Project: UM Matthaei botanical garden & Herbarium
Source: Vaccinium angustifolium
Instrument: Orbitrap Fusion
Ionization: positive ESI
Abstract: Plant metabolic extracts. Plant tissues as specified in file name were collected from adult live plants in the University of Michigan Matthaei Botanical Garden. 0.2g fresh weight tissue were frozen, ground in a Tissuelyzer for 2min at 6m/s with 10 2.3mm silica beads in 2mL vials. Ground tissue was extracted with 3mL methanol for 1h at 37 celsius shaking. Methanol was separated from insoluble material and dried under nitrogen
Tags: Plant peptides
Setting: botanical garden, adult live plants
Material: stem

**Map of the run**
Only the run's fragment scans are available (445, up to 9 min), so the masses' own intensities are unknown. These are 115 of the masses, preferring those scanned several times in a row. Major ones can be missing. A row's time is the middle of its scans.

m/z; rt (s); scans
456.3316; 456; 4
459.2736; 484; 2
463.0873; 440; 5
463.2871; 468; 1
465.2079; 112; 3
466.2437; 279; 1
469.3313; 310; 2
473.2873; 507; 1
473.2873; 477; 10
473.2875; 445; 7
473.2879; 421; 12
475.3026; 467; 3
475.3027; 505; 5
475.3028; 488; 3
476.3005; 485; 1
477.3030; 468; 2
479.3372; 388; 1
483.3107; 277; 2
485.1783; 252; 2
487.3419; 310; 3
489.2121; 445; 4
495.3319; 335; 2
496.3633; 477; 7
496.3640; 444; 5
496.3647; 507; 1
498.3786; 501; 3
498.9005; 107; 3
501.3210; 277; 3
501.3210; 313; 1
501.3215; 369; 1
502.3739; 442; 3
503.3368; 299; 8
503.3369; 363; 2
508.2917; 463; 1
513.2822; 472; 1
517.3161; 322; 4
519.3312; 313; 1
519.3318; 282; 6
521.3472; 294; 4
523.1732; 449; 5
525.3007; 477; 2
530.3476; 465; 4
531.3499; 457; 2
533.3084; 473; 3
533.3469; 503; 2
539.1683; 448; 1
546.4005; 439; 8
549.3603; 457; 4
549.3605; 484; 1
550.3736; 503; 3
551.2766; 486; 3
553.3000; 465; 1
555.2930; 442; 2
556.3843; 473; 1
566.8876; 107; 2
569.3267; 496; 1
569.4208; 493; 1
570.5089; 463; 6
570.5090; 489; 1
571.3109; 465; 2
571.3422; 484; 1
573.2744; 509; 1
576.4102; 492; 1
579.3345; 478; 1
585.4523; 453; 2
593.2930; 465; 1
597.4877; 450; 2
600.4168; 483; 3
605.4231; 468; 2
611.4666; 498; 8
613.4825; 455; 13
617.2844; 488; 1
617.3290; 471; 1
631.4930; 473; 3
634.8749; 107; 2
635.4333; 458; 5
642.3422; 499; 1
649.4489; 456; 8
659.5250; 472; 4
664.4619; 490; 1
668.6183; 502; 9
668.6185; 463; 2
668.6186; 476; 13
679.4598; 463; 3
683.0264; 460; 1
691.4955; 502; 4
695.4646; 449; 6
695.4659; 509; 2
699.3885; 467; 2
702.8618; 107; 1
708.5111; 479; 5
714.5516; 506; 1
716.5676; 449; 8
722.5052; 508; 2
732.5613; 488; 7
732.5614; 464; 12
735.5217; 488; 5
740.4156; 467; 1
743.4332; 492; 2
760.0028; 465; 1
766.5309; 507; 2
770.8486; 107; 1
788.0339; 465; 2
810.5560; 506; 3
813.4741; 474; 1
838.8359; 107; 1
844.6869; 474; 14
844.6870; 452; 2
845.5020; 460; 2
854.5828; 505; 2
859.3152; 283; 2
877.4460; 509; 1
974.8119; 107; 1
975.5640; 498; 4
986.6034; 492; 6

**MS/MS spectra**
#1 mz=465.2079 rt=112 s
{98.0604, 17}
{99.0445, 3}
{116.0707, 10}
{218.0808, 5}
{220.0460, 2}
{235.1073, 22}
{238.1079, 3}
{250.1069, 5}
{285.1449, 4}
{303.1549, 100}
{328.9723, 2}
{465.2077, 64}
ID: [M+H]+ of C19H32N2O11; a weak lead is COC1=C(NC(CCC(N)=O)COC2OC(CO)C(O)C(O)C2O)CC(O)(CO)CC1=O or something close to it.
Peak formulas, by exact mass:
  98.0604 C5H8NO+
  116.0707 C5H10NO2+
  218.0808 C12H12NO3+
  235.1073 C12H15N2O3+
  250.1069 C13H16NO4+
  303.1549 C13H23N2O6+ (loss of C6H10O5)
  465.2077 precursor
Possible structures for C19H32N2O11 [M+H]+ (probability):
  COC1=C(NC(CCC(N)=O)COC2OC(CO)C(O)C(O)C2O)CC(O)(CO)CC1=O 0.38
  COC1=C(NC(CCC(N)=O)COC2C(CO)OC(O)C(O)C2O)CC(O)(CO)CC1=O 0.18
  COC1=C(NC(CO)CCC(N)=O)CC(CO)(OC2C(CO)OC(O)C(O)C2O)CC1=O 0.03
  something else 0.41

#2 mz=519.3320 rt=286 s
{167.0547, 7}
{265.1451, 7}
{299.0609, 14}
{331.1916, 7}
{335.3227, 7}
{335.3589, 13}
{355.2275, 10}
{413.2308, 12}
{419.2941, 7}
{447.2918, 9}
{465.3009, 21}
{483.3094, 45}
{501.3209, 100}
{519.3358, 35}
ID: [M+H]+ of C30H46O7; a weak lead is Ganoderic Acid C2, CC(CC(=O)CC(C)C1CC(O)C2(C)C3=C(C(=O)CC12C)C1(C)CCC(O)C(C)(C)C1CC3O)C(=O)O or something close to it. Likely class: Prenol lipids.
Peak formulas, by exact mass:
  167.0547 C5H11O6+
  265.1451 C15H21O4+
  331.1916 C20H27O4+ (loss of C10H20O3)
  355.2275 C23H31O3+ (loss of C7H16O4)
  419.2941 C29H39O2+
  447.2918 C30H39O3+
  465.3009 C30H41O4+ (loss of 3 H2O)
  483.3094 C30H43O5+ (loss of 2 H2O)
  501.3209 C30H45O6+ (loss of H2O)
  519.3358 precursor
Possible structures for C30H46O7 [M+H]+ (probability):
  Ganoderic Acid C2, CC(CC(=O)CC(C)C1CC(O)C2(C)C3=C(C(=O)CC12C)C1(C)CCC(O)C(C)(C)C1CC3O)C(=O)O 0.21
  something else 0.79

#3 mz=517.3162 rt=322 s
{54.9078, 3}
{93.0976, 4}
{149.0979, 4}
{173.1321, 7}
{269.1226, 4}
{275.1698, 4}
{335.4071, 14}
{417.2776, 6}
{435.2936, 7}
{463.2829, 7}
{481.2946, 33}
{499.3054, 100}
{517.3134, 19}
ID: Likely Ganoderic acid B, CC(CC(=O)CC(C)C1CC(=O)C2(C)C3=C(C(=O)CC12C)C1(C)CCC(O)C(C)(C)C1CC3O)C(=O)O (C30H44O7, [M+H]+). Likely class: Prenol lipids.
Peak formulas, by exact mass:
  173.1321 C13H17+
  417.2776 C29H37O2+
  463.2829 C30H39O4+ (loss of 3 H2O)
  481.2946 C30H41O5+ (loss of 2 H2O)
  499.3054 C30H43O6+ (loss of H2O)
  517.3134 precursor
Possible structures for C30H44O7 [M+H]+ (probability):
  Ganoderic acid B, CC(CC(=O)CC(C)C1CC(=O)C2(C)C3=C(C(=O)CC12C)C1(C)CCC(O)C(C)(C)C1CC3O)C(=O)O 0.82
  something else 0.18

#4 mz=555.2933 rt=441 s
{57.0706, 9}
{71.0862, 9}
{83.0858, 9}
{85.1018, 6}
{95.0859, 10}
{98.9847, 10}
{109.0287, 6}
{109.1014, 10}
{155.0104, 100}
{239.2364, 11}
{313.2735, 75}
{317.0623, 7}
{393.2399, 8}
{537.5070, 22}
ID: Likely the lipid LPI 16:0 (C25H49O12P, [M+H-H2O]+).
Peak formulas, by exact mass:
  57.0706 C4H9+
  71.0862 C5H11+
  83.0858 C6H11+
  85.1018 C6H13+
  95.0859 C7H11+
  98.9847 H4O4P+
  109.0287 C6H5O2+
  109.1014 C8H13+
  155.0104 C3H8O5P+
  239.2364 C16H31O+
  313.2735 C19H37O3+
  317.0623 C9H18O10P+
  393.2399 C19H38O6P+ (loss of C6H10O5)

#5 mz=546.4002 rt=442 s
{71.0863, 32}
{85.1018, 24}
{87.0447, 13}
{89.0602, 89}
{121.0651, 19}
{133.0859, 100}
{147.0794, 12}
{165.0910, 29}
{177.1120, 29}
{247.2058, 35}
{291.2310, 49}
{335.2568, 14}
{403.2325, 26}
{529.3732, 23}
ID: [M+NH4]+ of C29H52O8; a weak lead is CCCCCCCCCc1ccc(OCCOCCOCCOCCOCCOCCOCCO)cc1 or something close to it. Likely class: Benzene and substituted derivatives.
Peak formulas, by exact mass:
  71.0863 C5H11+
  85.1018 C6H13+
  87.0447 C4H7O2+
  121.0651 C8H9O+
  165.0910 C10H13O2+
  247.2058 C17H27O+
  291.2310 C19H31O2+
  403.2325 C20H35O8+ (loss of C9H21N)
  529.3732 C29H53O8+ (loss of NH3)
Possible structures for C29H52O8 [M+NH4]+ (probability):
  CCCCCCCCCc1ccc(OCCOCCOCCOCCOCCOCCOCCO)cc1 0.22
  CCCCCCC(C)(C)c1ccc(OCCOCCOCCOCCOCCOCCOCCO)cc1 0.18
  something else 0.60

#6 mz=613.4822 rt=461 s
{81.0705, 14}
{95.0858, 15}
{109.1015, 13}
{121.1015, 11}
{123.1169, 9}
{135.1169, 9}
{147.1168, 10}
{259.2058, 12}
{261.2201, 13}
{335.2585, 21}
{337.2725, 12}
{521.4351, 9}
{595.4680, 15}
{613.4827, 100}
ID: Ion C39H65O5+, likely [M+H]+ of C39H64O5; structure open. Likely class: Glycerolipids.
Peak formulas, by exact mass:
  81.0705 C6H9+
  95.0858 C7H11+
  109.1015 C8H13+
  121.1015 C9H13+
  123.1169 C9H15+
  135.1169 C10H15+
  147.1168 C11H15+
  259.2058 C18H27O+
  335.2585 C21H35O3+
  337.2725 C21H37O3+
  521.4351 C36H57O2+ (loss of C3H8O3)
  613.4827 precursor

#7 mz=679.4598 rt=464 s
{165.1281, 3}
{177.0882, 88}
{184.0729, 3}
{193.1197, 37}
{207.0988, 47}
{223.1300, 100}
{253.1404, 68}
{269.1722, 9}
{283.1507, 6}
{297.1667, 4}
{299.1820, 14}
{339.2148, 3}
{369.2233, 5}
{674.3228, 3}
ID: Likely PPG (11), CC(O)COC(C)COC(C)COC(C)COC(C)COC(C)COC(C)COC(C)COC(C)COC(C)COC(C)CO (C33H68O12, [M+Na]+). Another ion of the same compound would help confirm this.
Peak formulas, by exact mass:
  269.1722 C13H26NaO4+
  299.1820 C14H28NaO5+

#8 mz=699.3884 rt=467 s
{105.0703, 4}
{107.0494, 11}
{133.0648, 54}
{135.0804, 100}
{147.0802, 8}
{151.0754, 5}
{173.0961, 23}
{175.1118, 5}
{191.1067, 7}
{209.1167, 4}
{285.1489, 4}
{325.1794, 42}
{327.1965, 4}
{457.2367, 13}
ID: [M+H]+ of C43H54O8; a weak lead is CCCCOCC(O)COc1ccc(C(C)(C)c2ccc(OCC(O)COc3ccc(C(C)(C)c4ccc(OCC5CO5)cc4)cc3)cc2)cc1 or something close to it. Likely class: Benzene and substituted derivatives.
Peak formulas, by exact mass:
  105.0703 C8H9+
  107.0494 C7H7O+
  133.0648 C9H9O+
  135.0804 C9H11O+
  147.0802 C10H11O+
  151.0754 C9H11O2+
  173.0961 C12H13O+
  175.1118 C12H15O+
  191.1067 C12H15O2+
  209.1167 C12H17O3+
  285.1489 C18H21O3+
  325.1794 C21H25O3+
  327.1965 C21H27O3+
  457.2367 C30H33O4+
Possible structures for C43H54O8 [M+H]+ (probability):
  CCCCOCC(O)COc1ccc(C(C)(C)c2ccc(OCC(O)COc3ccc(C(C)(C)c4ccc(OCC5CO5)cc4)cc3)cc2)cc1 0.40
  CC(C)COCC(O)COc1ccc(C(C)(C)c2ccc(OCC(O)COc3ccc(C(C)(C)c4ccc(OCC5CO5)cc4)cc3)cc2)cc1 0.12
  something else 0.48

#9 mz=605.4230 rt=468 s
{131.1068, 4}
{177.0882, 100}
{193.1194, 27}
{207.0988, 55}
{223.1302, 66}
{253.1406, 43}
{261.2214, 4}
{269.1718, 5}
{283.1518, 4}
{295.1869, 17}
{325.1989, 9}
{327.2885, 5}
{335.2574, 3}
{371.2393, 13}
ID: [M+Na]+ of C30H62O10; a weak lead is Polidocanol, CCCCCCCCCCCCOCCOCCOCCOCCOCCOCCOCCOCCOCCO or something close to it. Another ion of the same compound would help confirm this.
Peak formulas, by exact mass:
  269.1718 C13H26NaO4+
  327.2885 C20H39O3+
  371.2393 C18H36NaO6+

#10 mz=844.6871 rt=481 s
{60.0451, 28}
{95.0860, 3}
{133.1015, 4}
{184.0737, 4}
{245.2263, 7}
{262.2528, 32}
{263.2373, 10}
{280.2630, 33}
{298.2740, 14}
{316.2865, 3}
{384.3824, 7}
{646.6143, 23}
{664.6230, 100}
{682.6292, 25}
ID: Ion C48H94NO10+, likely [M+H]+ of C48H93NO10; structure open. Likely class: Sphingolipids.
Peak formulas, by exact mass:
  60.0451 C2H6NO+
  133.1015 C10H13+
  245.2263 C18H29+
  262.2528 C18H32N+
  263.2373 C18H31O+
  280.2630 C18H34NO+
  298.2740 C18H36NO2+
  384.3824 C24H50NO2+
  646.6143 C42H80NO3+ (loss of C6H14O7)
  664.6230 C42H82NO4+ (loss of C6H12O6)
  682.6292 C46H82O3+•

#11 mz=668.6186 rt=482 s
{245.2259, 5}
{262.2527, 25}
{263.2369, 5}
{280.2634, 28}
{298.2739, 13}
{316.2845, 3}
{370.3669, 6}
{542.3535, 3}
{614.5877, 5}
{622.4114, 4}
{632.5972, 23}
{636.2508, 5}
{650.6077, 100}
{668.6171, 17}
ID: Ion C41H82NO5+, likely [M+H]+ of C41H81NO5; structure open.
Peak formulas, by exact mass:
  245.2259 C18H29+
  262.2527 C18H32N+
  263.2369 C18H31O+
  280.2634 C18H34NO+
  298.2739 C18H36NO2+
  370.3669 C23H48NO2+
  614.5877 C41H76NO2+ (loss of 3 H2O)
  632.5972 C41H78NO3+ (loss of 2 H2O)
  650.6077 C41H80NO4+ (loss of H2O)
  668.6171 precursor

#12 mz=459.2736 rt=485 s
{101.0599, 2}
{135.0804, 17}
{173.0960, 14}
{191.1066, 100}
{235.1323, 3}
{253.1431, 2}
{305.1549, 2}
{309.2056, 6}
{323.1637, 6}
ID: Likely CCCCOCCOCC(O)COc1ccc(C(C)(C)c2ccc(OCC3CO3)cc2)cc1 (C27H38O6, [M+H]+). Likely class: Benzene and substituted derivatives.
Peak formulas, by exact mass:
  135.0804 C9H11O+
  173.0960 C12H13O+
  191.1066 C12H15O2+ (*C(C)(C)c1ccc(OCC2CO2)cc1)
  309.2056 C18H29O4+ (*C(C)(C)c1ccc(OCC(O)COCCOCCCC)cc1)
Possible structures for C27H38O6 [M+H]+ (probability):
  CCCCOCCOCC(O)COc1ccc(C(C)(C)c2ccc(OCC3CO3)cc2)cc1 0.71
  something else 0.29

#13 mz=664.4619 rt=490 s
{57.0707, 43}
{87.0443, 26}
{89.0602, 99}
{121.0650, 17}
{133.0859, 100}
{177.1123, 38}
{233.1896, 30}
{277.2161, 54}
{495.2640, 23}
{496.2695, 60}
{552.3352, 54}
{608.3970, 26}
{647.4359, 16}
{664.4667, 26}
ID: [M+NH4]+ of C34H62O11; best candidate, uncertain: Oxtoxynol-10, CC(C)(C)CC(C)(C)c1ccc(OCCOCCOCCOCCOCCOCCOCCOCCOCCOCCO)cc1.
Peak formulas, by exact mass:
  57.0707 C4H9+
  87.0443 C4H7O2+
  89.0602 C4H9O2+
  121.0650 C8H9O+
  133.0859 C6H13O3+
  177.1123 C8H17O4+
  233.1896 C16H25O+
  277.2161 C18H29O2+
  647.4359 C34H63O11+ (loss of NH3)
  664.4667 precursor
Possible structures for C34H62O11 [M+NH4]+ (probability):
  Oxtoxynol-10, CC(C)(C)CC(C)(C)c1ccc(OCCOCCOCCOCCOCCOCCOCCOCCOCCOCCO)cc1 0.51
  CCCCCCCCc1ccccc1OCCOCCOCCOCCOCCOCCOCCOCCOCCOCCO 0.03
  CCCCCC(C)(C)c1ccc(OCCOCCOCCOCCOCCOCCOCCOCCOCCOCCO)cc1 0.03
  something else 0.43

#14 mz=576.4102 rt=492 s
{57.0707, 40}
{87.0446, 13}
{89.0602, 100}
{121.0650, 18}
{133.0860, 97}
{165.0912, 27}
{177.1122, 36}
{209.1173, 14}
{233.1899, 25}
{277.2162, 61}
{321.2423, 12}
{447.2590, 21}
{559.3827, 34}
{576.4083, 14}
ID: [M+NH4]+ of C30H54O9; best candidate, uncertain: Anapoe-X-114, CC(C)(C)CC(C)(C)c1ccc(OCCOCCOCCOCCOCCOCCOCCOCCO)cc1.
Peak formulas, by exact mass:
  57.0707 C4H9+
  87.0446 C4H7O2+
  89.0602 C4H9O2+
  121.0650 C8H9O+
  133.0860 C6H13O3+
  165.0912 C10H13O2+
  177.1122 C8H17O4+
  209.1173 C12H17O3+
  233.1899 C16H25O+
  277.2162 C18H29O2+
  447.2590 C22H39O9+ (loss of C8H19N)
  559.3827 C30H55O9+ (loss of NH3)
  576.4083 precursor
Possible structures for C30H54O9 [M+NH4]+ (probability):
  Anapoe-X-114, CC(C)(C)CC(C)(C)c1ccc(OCCOCCOCCOCCOCCOCCOCCOCCO)cc1 0.54
  CCCCCCCCc1ccc(OCCOCCOCCOCCOCCOCCOCCOCCO)cc1 0.11
  something else 0.35

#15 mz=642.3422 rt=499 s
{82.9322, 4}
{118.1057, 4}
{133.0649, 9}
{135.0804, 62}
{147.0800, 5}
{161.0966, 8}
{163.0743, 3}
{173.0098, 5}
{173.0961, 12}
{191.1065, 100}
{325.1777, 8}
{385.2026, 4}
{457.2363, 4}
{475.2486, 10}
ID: [M+NH4]+ of C39H44O7; best candidate, uncertain: CC(C)(c1ccc(OCC(O)COc2ccc(C(C)(C)c3ccc(OCC4CO4)cc3)cc2)cc1)c1ccc(OCC2CO2)cc1. Likely class: Benzene and substituted derivatives.
Peak formulas, by exact mass:
  133.0649 C9H9O+
  135.0804 C9H11O+
  147.0800 C10H11O+
  161.0966 C11H13O+
  173.0961 C12H13O+
  191.1065 C12H15O2+
  475.2486 C30H35O5+ (loss of C9H13NO2)
Possible structures for C39H44O7 [M+NH4]+ (probability):
  CC(C)(c1ccc(OCC(O)COc2ccc(C(C)(C)c3ccc(OCC4CO4)cc3)cc2)cc1)c1ccc(OCC2CO2)cc1 0.68
  something else 0.32

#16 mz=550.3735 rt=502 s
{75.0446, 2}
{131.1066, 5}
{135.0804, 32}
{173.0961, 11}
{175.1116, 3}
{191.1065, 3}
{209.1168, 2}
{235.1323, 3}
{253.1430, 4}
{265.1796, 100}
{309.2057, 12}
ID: [M+NH4]+ of C31H48O7; best candidate, uncertain: CCCCOCCOCC(O)COc1ccc(C(C)(C)c2ccc(OCC(O)COCCCC)cc2)cc1. Likely class: Benzene and substituted derivatives.
Peak formulas, by exact mass:
  131.1066 C7H15O2+
  135.0804 C9H11O+
  173.0961 C12H13O+
  253.1430 C14H21O4+
  265.1796 C16H25O3+
  309.2057 C18H29O4+
Possible structures for C31H48O7 [M+NH4]+ (probability):
  CCCCOCCOCC(O)COc1ccc(C(C)(C)c2ccc(OCC(O)COCCCC)cc2)cc1 0.65
  CC(C)COCCOCC(O)COc1ccc(C(C)(C)c2ccc(OCC(O)COCC(C)C)cc2)cc1 (in silico) 0.03
  something else 0.32

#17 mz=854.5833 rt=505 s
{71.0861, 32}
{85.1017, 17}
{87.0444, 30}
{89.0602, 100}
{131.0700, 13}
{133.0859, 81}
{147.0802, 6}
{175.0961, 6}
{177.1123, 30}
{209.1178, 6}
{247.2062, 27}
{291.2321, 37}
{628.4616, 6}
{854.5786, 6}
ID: [M+NH4]+ of C43H80O15; a weak lead is CCCCCCCCCc1ccc(OCCOCCOCCOCCOCCOCCOCCOCCOCCOCCOCCOCCOCCOCCO)cc1 or something close to it.
Peak formulas, by exact mass:
  71.0861 C5H11+
  85.1017 C6H13+
  87.0444 C4H7O2+
  89.0602 C4H9O2+
  131.0700 C6H11O3+
  133.0859 C6H13O3+
  147.0802 C10H11O+
  175.0961 C8H15O4+
  177.1123 C8H17O4+
  209.1178 C12H17O3+
  247.2062 C17H27O+
  291.2321 C19H31O2+
  628.4616 C31H66NO11+
  854.5786 precursor
Possible structures for C43H80O15 [M+NH4]+ (probability):
  CCCCCCCCCc1ccc(OCCOCCOCCOCCOCCOCCOCCOCCOCCOCCOCCOCCOCCOCCO)cc1 0.33
  CCC(C)CCC(CC)c1ccc(OCCOCCOCCOCCOCCOCCOCCOCCOCCOCCOCCOCCOCCOCCO)cc1 0.06
  CCCCCCC(C)(C)c1ccc(OCCOCCOCCOCCOCCOCCOCCOCCOCCOCCOCCOCCOCCOCCO)cc1 0.04
  something else 0.57

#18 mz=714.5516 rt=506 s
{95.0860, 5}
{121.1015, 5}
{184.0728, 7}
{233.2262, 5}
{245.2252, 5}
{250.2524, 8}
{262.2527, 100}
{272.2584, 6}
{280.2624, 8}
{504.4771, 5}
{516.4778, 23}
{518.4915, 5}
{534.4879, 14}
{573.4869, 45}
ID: A weak lead: HexCer 34:2;O3, C40H75NO9, [M+H]+.
Peak formulas, by exact mass:
  95.0860 C7H11+
  121.1015 C9H13+
  233.2262 C17H29+
  250.2524 C17H32N+
  262.2527 C18H32N+
  272.2584 C16H34NO2+
  280.2624 C18H34NO+
  504.4771 C33H62NO2+
  516.4778 C34H62NO2+ (loss of C6H14O7)
  518.4915 C34H64NO2+ (loss of C6H12O7)
  534.4879 C34H64NO3+ (loss of C6H12O6)
  573.4869 C37H65O4+

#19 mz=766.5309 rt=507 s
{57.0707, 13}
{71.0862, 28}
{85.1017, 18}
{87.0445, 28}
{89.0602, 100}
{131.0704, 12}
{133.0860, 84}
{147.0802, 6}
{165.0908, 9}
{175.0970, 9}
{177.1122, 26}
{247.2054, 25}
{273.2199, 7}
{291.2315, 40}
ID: [M+NH4]+ of C39H72O13; a weak lead is CCCCCCCCCc1ccc(OCCOCCOCCOCCOCCOCCOCCOCCOCCOCCOCCOCCO)cc1 or something close to it.
Peak formulas, by exact mass:
  57.0707 C4H9+
  71.0862 C5H11+
  85.1017 C6H13+
  87.0445 C4H7O2+
  89.0602 C4H9O2+
  131.0704 C6H11O3+
  133.0860 C6H13O3+
  147.0802 C10H11O+
  165.0908 C10H13O2+
  175.0970 C8H15O4+
  177.1122 C8H17O4+
  247.2054 C17H27O+
  291.2315 C19H31O2+
Possible structures for C39H72O13 [M+NH4]+ (probability):
  CCCCCCCCCc1ccc(OCCOCCOCCOCCOCCOCCOCCOCCOCCOCCOCCOCCO)cc1 0.33
  CCCCCCC(C)(C)c1ccc(OCCOCCOCCOCCOCCOCCOCCOCCOCCOCCOCCOCCO)cc1 0.04
  something else 0.63

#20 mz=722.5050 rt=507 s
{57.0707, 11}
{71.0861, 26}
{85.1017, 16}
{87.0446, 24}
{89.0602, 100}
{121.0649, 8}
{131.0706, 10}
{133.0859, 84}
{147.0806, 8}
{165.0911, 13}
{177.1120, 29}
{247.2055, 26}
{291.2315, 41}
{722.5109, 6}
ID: [M+NH4]+ of C37H68O12; a weak lead is CCCCCCCCCc1ccc(OCCOCCOCCOCCOCCOCCOCCOCCOCCOCCOCCO)cc1 or something close to it. Likely class: Phenol ethers.
Peak formulas, by exact mass:
  57.0707 C4H9+
  71.0861 C5H11+
  85.1017 C6H13+
  87.0446 C4H7O2+
  89.0602 C4H9O2+
  121.0649 C8H9O+
  131.0706 C6H11O3+
  133.0859 C6H13O3+
  147.0806 C10H11O+
  165.0911 C10H13O2+
  177.1120 C8H17O4+
  247.2055 C17H27O+
  291.2315 C19H31O2+
  722.5109 precursor
Possible structures for C37H68O12 [M+NH4]+ (probability):
  CCCCCCCCCc1ccc(OCCOCCOCCOCCOCCOCCOCCOCCOCCOCCOCCO)cc1 0.37
  CCCCCCC(C)(C)c1ccc(OCCOCCOCCOCCOCCOCCOCCOCCOCCOCCOCCO)cc1 0.11
  CCC(C)CCC(CC)c1ccc(OCCOCCOCCOCCOCCOCCOCCOCCOCCOCCOCCO)cc1 0.06
  something else 0.46

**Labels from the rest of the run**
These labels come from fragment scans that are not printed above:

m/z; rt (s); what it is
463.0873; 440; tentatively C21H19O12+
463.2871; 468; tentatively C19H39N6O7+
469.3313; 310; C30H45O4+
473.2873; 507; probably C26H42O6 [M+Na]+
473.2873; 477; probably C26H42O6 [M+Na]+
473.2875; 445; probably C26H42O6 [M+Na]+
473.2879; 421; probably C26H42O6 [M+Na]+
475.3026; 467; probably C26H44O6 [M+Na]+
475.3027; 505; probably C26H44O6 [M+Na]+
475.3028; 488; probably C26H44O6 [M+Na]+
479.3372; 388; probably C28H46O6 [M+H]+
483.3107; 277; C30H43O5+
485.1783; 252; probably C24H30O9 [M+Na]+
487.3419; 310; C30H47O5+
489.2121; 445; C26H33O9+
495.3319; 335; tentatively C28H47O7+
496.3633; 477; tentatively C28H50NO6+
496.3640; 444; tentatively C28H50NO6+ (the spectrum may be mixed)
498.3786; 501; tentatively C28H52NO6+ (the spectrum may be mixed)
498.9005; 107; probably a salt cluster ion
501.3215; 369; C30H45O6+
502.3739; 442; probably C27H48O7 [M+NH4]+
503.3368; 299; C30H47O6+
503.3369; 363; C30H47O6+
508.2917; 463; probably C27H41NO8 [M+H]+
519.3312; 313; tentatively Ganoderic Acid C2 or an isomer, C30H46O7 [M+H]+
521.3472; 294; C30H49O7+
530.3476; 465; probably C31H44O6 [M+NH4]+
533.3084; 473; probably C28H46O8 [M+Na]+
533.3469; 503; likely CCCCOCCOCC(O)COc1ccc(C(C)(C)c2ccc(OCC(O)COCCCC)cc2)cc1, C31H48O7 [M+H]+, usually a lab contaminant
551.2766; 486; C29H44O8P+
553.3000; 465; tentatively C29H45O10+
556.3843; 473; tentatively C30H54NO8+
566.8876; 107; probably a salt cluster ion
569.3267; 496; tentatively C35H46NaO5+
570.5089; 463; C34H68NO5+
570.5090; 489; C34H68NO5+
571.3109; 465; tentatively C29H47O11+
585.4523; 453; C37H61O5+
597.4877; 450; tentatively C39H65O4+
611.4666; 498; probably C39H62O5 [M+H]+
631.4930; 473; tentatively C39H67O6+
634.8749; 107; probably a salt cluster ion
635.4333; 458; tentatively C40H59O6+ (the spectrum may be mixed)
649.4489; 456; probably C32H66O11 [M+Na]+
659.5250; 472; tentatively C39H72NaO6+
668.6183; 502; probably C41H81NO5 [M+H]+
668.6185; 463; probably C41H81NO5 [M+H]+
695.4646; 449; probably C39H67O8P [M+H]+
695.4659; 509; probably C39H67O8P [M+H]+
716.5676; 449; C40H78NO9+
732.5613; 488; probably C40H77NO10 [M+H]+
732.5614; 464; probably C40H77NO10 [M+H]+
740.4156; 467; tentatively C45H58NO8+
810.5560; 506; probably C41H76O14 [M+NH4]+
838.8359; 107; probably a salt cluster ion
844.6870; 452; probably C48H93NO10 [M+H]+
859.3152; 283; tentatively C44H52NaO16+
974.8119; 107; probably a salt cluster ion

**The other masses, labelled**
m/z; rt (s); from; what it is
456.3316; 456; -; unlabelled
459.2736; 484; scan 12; likely CCCCOCCOCC(O)COc1ccc(C(C)(C)c2ccc(OCC3CO3)cc2)cc1, C27H38O6 [M+H]+, usually a lab contaminant
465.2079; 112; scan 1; tentatively COC1=C(NC(CCC(N)=O)COC2OC(CO)C(O)C(O)C2O)CC(O)(CO)CC1=O or an isomer, C19H32N2O11 [M+H]+
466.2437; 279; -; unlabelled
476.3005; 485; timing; probably [M+NH4]+ of the molecule that gives 459.2736 (C27H38O6), usually a lab contaminant
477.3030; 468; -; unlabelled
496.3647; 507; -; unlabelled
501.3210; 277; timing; probably [M+H-H2O]+ of the molecule that gives 519.3318 (tentatively Ganoderic Acid C2 or an isomer)
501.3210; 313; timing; probably [M+H-H2O]+ of the molecule that gives 519.3312 (tentatively Ganoderic Acid C2 or an isomer)
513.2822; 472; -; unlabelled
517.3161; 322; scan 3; likely Ganoderic acid B, C30H44O7 [M+H]+
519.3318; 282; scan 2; tentatively Ganoderic Acid C2 or an isomer, C30H46O7 [M+H]+
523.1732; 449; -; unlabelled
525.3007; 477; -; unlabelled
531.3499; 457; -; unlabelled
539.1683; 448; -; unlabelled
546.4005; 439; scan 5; tentatively CCCCCCCCCc1ccc(OCCOCCOCCOCCOCCOCCOCCO)cc1 or an isomer, C29H52O8 [M+NH4]+, usually a lab contaminant
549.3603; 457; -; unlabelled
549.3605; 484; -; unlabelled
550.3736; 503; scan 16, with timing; probably [M+NH4]+ of the molecule that gives 533.3469 (C31H48O7), usually a lab contaminant
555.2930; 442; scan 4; likely LPI 16:0, C25H49O12P [M+H-H2O]+
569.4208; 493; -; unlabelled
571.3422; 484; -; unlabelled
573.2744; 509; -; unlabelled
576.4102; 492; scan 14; tentatively Anapoe-X-114, C30H54O9 [M+NH4]+, usually a lab contaminant
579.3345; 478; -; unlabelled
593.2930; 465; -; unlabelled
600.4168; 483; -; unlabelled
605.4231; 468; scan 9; tentatively Polidocanol or an isomer, C30H62O10 [M+Na]+, usually a lab contaminant
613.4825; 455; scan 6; probably C39H64O5 [M+H]+
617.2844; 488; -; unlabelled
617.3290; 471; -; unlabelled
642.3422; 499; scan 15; tentatively CC(C)(c1ccc(OCC(O)COc2ccc(C(C)(C)c3ccc(OCC4CO4)cc3)cc2)cc1)c1ccc(OCC2CO2)cc1, C39H44O7 [M+NH4]+, usually a lab contaminant
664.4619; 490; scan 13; tentatively Oxtoxynol-10, C34H62O11 [M+NH4]+, usually a lab contaminant
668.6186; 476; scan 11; probably C41H81NO5 [M+H]+
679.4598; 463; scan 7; likely PPG (11), C33H68O12 [M+Na]+, usually a lab contaminant
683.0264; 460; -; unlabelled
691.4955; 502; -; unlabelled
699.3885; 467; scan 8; tentatively CCCCOCC(O)COc1ccc(C(C)(C)c2ccc(OCC(O)COc3ccc(C(C)(C)c4ccc(OCC5CO5)cc4)cc3)cc2)cc1 or an isomer, C43H54O8 [M+H]+
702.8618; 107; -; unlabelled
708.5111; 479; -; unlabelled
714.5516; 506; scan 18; tentatively HexCer 34:2;O3, C40H75NO9 [M+H]+
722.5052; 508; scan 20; tentatively CCCCCCCCCc1ccc(OCCOCCOCCOCCOCCOCCOCCOCCOCCOCCOCCO)cc1 or an isomer, C37H68O12 [M+NH4]+, usually a lab contaminant
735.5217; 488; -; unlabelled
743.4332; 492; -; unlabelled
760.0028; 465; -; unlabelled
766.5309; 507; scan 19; tentatively CCCCCCCCCc1ccc(OCCOCCOCCOCCOCCOCCOCCOCCOCCOCCOCCOCCO)cc1 or an isomer, C39H72O13 [M+NH4]+, usually a lab contaminant
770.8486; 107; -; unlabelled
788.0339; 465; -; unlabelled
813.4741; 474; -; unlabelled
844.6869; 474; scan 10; probably C48H93NO10 [M+H]+
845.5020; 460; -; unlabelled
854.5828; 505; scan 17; tentatively CCCCCCCCCc1ccc(OCCOCCOCCOCCOCCOCCOCCOCCOCCOCCOCCOCCOCCOCCO)cc1 or an isomer, C43H80O15 [M+NH4]+, usually a lab contaminant
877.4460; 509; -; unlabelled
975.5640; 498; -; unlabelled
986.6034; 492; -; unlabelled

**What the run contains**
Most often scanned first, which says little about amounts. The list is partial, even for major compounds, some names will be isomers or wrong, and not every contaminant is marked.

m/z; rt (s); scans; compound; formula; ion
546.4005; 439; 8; tentatively CCCCCCCCCc1ccc(OCCOCCOCCOCCOCCOCCOCCO)cc1 or an isomer, usually a lab contaminant; C29H52O8; [M+NH4]+
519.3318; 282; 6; tentatively Ganoderic Acid C2 or an isomer; C30H46O7; [M+H]+
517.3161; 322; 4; likely Ganoderic acid B; C30H44O7; [M+H]+
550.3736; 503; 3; likely CCCCOCCOCC(O)COc1ccc(C(C)(C)c2ccc(OCC(O)COCCCC)cc2)cc1, usually a lab contaminant; C31H48O7; probably [M+NH4]+
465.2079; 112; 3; tentatively COC1=C(NC(CCC(N)=O)COC2OC(CO)C(O)C(O)C2O)CC(O)(CO)CC1=O or an isomer; C19H32N2O11; [M+H]+
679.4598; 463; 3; likely PPG (11), usually a lab contaminant; C33H68O12; [M+Na]+
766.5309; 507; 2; tentatively CCCCCCCCCc1ccc(OCCOCCOCCOCCOCCOCCOCCOCCOCCOCCOCCOCCO)cc1 or an isomer, usually a lab contaminant; C39H72O13; [M+NH4]+
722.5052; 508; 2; tentatively CCCCCCCCCc1ccc(OCCOCCOCCOCCOCCOCCOCCOCCOCCOCCOCCO)cc1 or an isomer, usually a lab contaminant; C37H68O12; [M+NH4]+
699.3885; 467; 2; tentatively CCCCOCC(O)COc1ccc(C(C)(C)c2ccc(OCC(O)COc3ccc(C(C)(C)c4ccc(OCC5CO5)cc4)cc3)cc2)cc1 or an isomer; C43H54O8; [M+H]+
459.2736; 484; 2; likely CCCCOCCOCC(O)COc1ccc(C(C)(C)c2ccc(OCC3CO3)cc2)cc1, usually a lab contaminant; C27H38O6; [M+H]+
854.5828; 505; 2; tentatively CCCCCCCCCc1ccc(OCCOCCOCCOCCOCCOCCOCCOCCOCCOCCOCCOCCOCCOCCO)cc1 or an isomer, usually a lab contaminant; C43H80O15; [M+NH4]+
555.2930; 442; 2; likely LPI 16:0; C25H49O12P; [M+H-H2O]+
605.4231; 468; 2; tentatively Polidocanol or an isomer, usually a lab contaminant; C30H62O10; [M+Na]+
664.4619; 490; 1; tentatively Oxtoxynol-10, usually a lab contaminant; C34H62O11; [M+NH4]+
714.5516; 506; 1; tentatively HexCer 34:2;O3; C40H75NO9; [M+H]+
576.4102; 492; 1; tentatively Anapoe-X-114, usually a lab contaminant; C30H54O9; [M+NH4]+
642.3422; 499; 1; tentatively CC(C)(c1ccc(OCC(O)COc2ccc(C(C)(C)c3ccc(OCC4CO4)cc3)cc2)cc1)c1ccc(OCC2CO2)cc1, usually a lab contaminant; C39H44O7; [M+NH4]+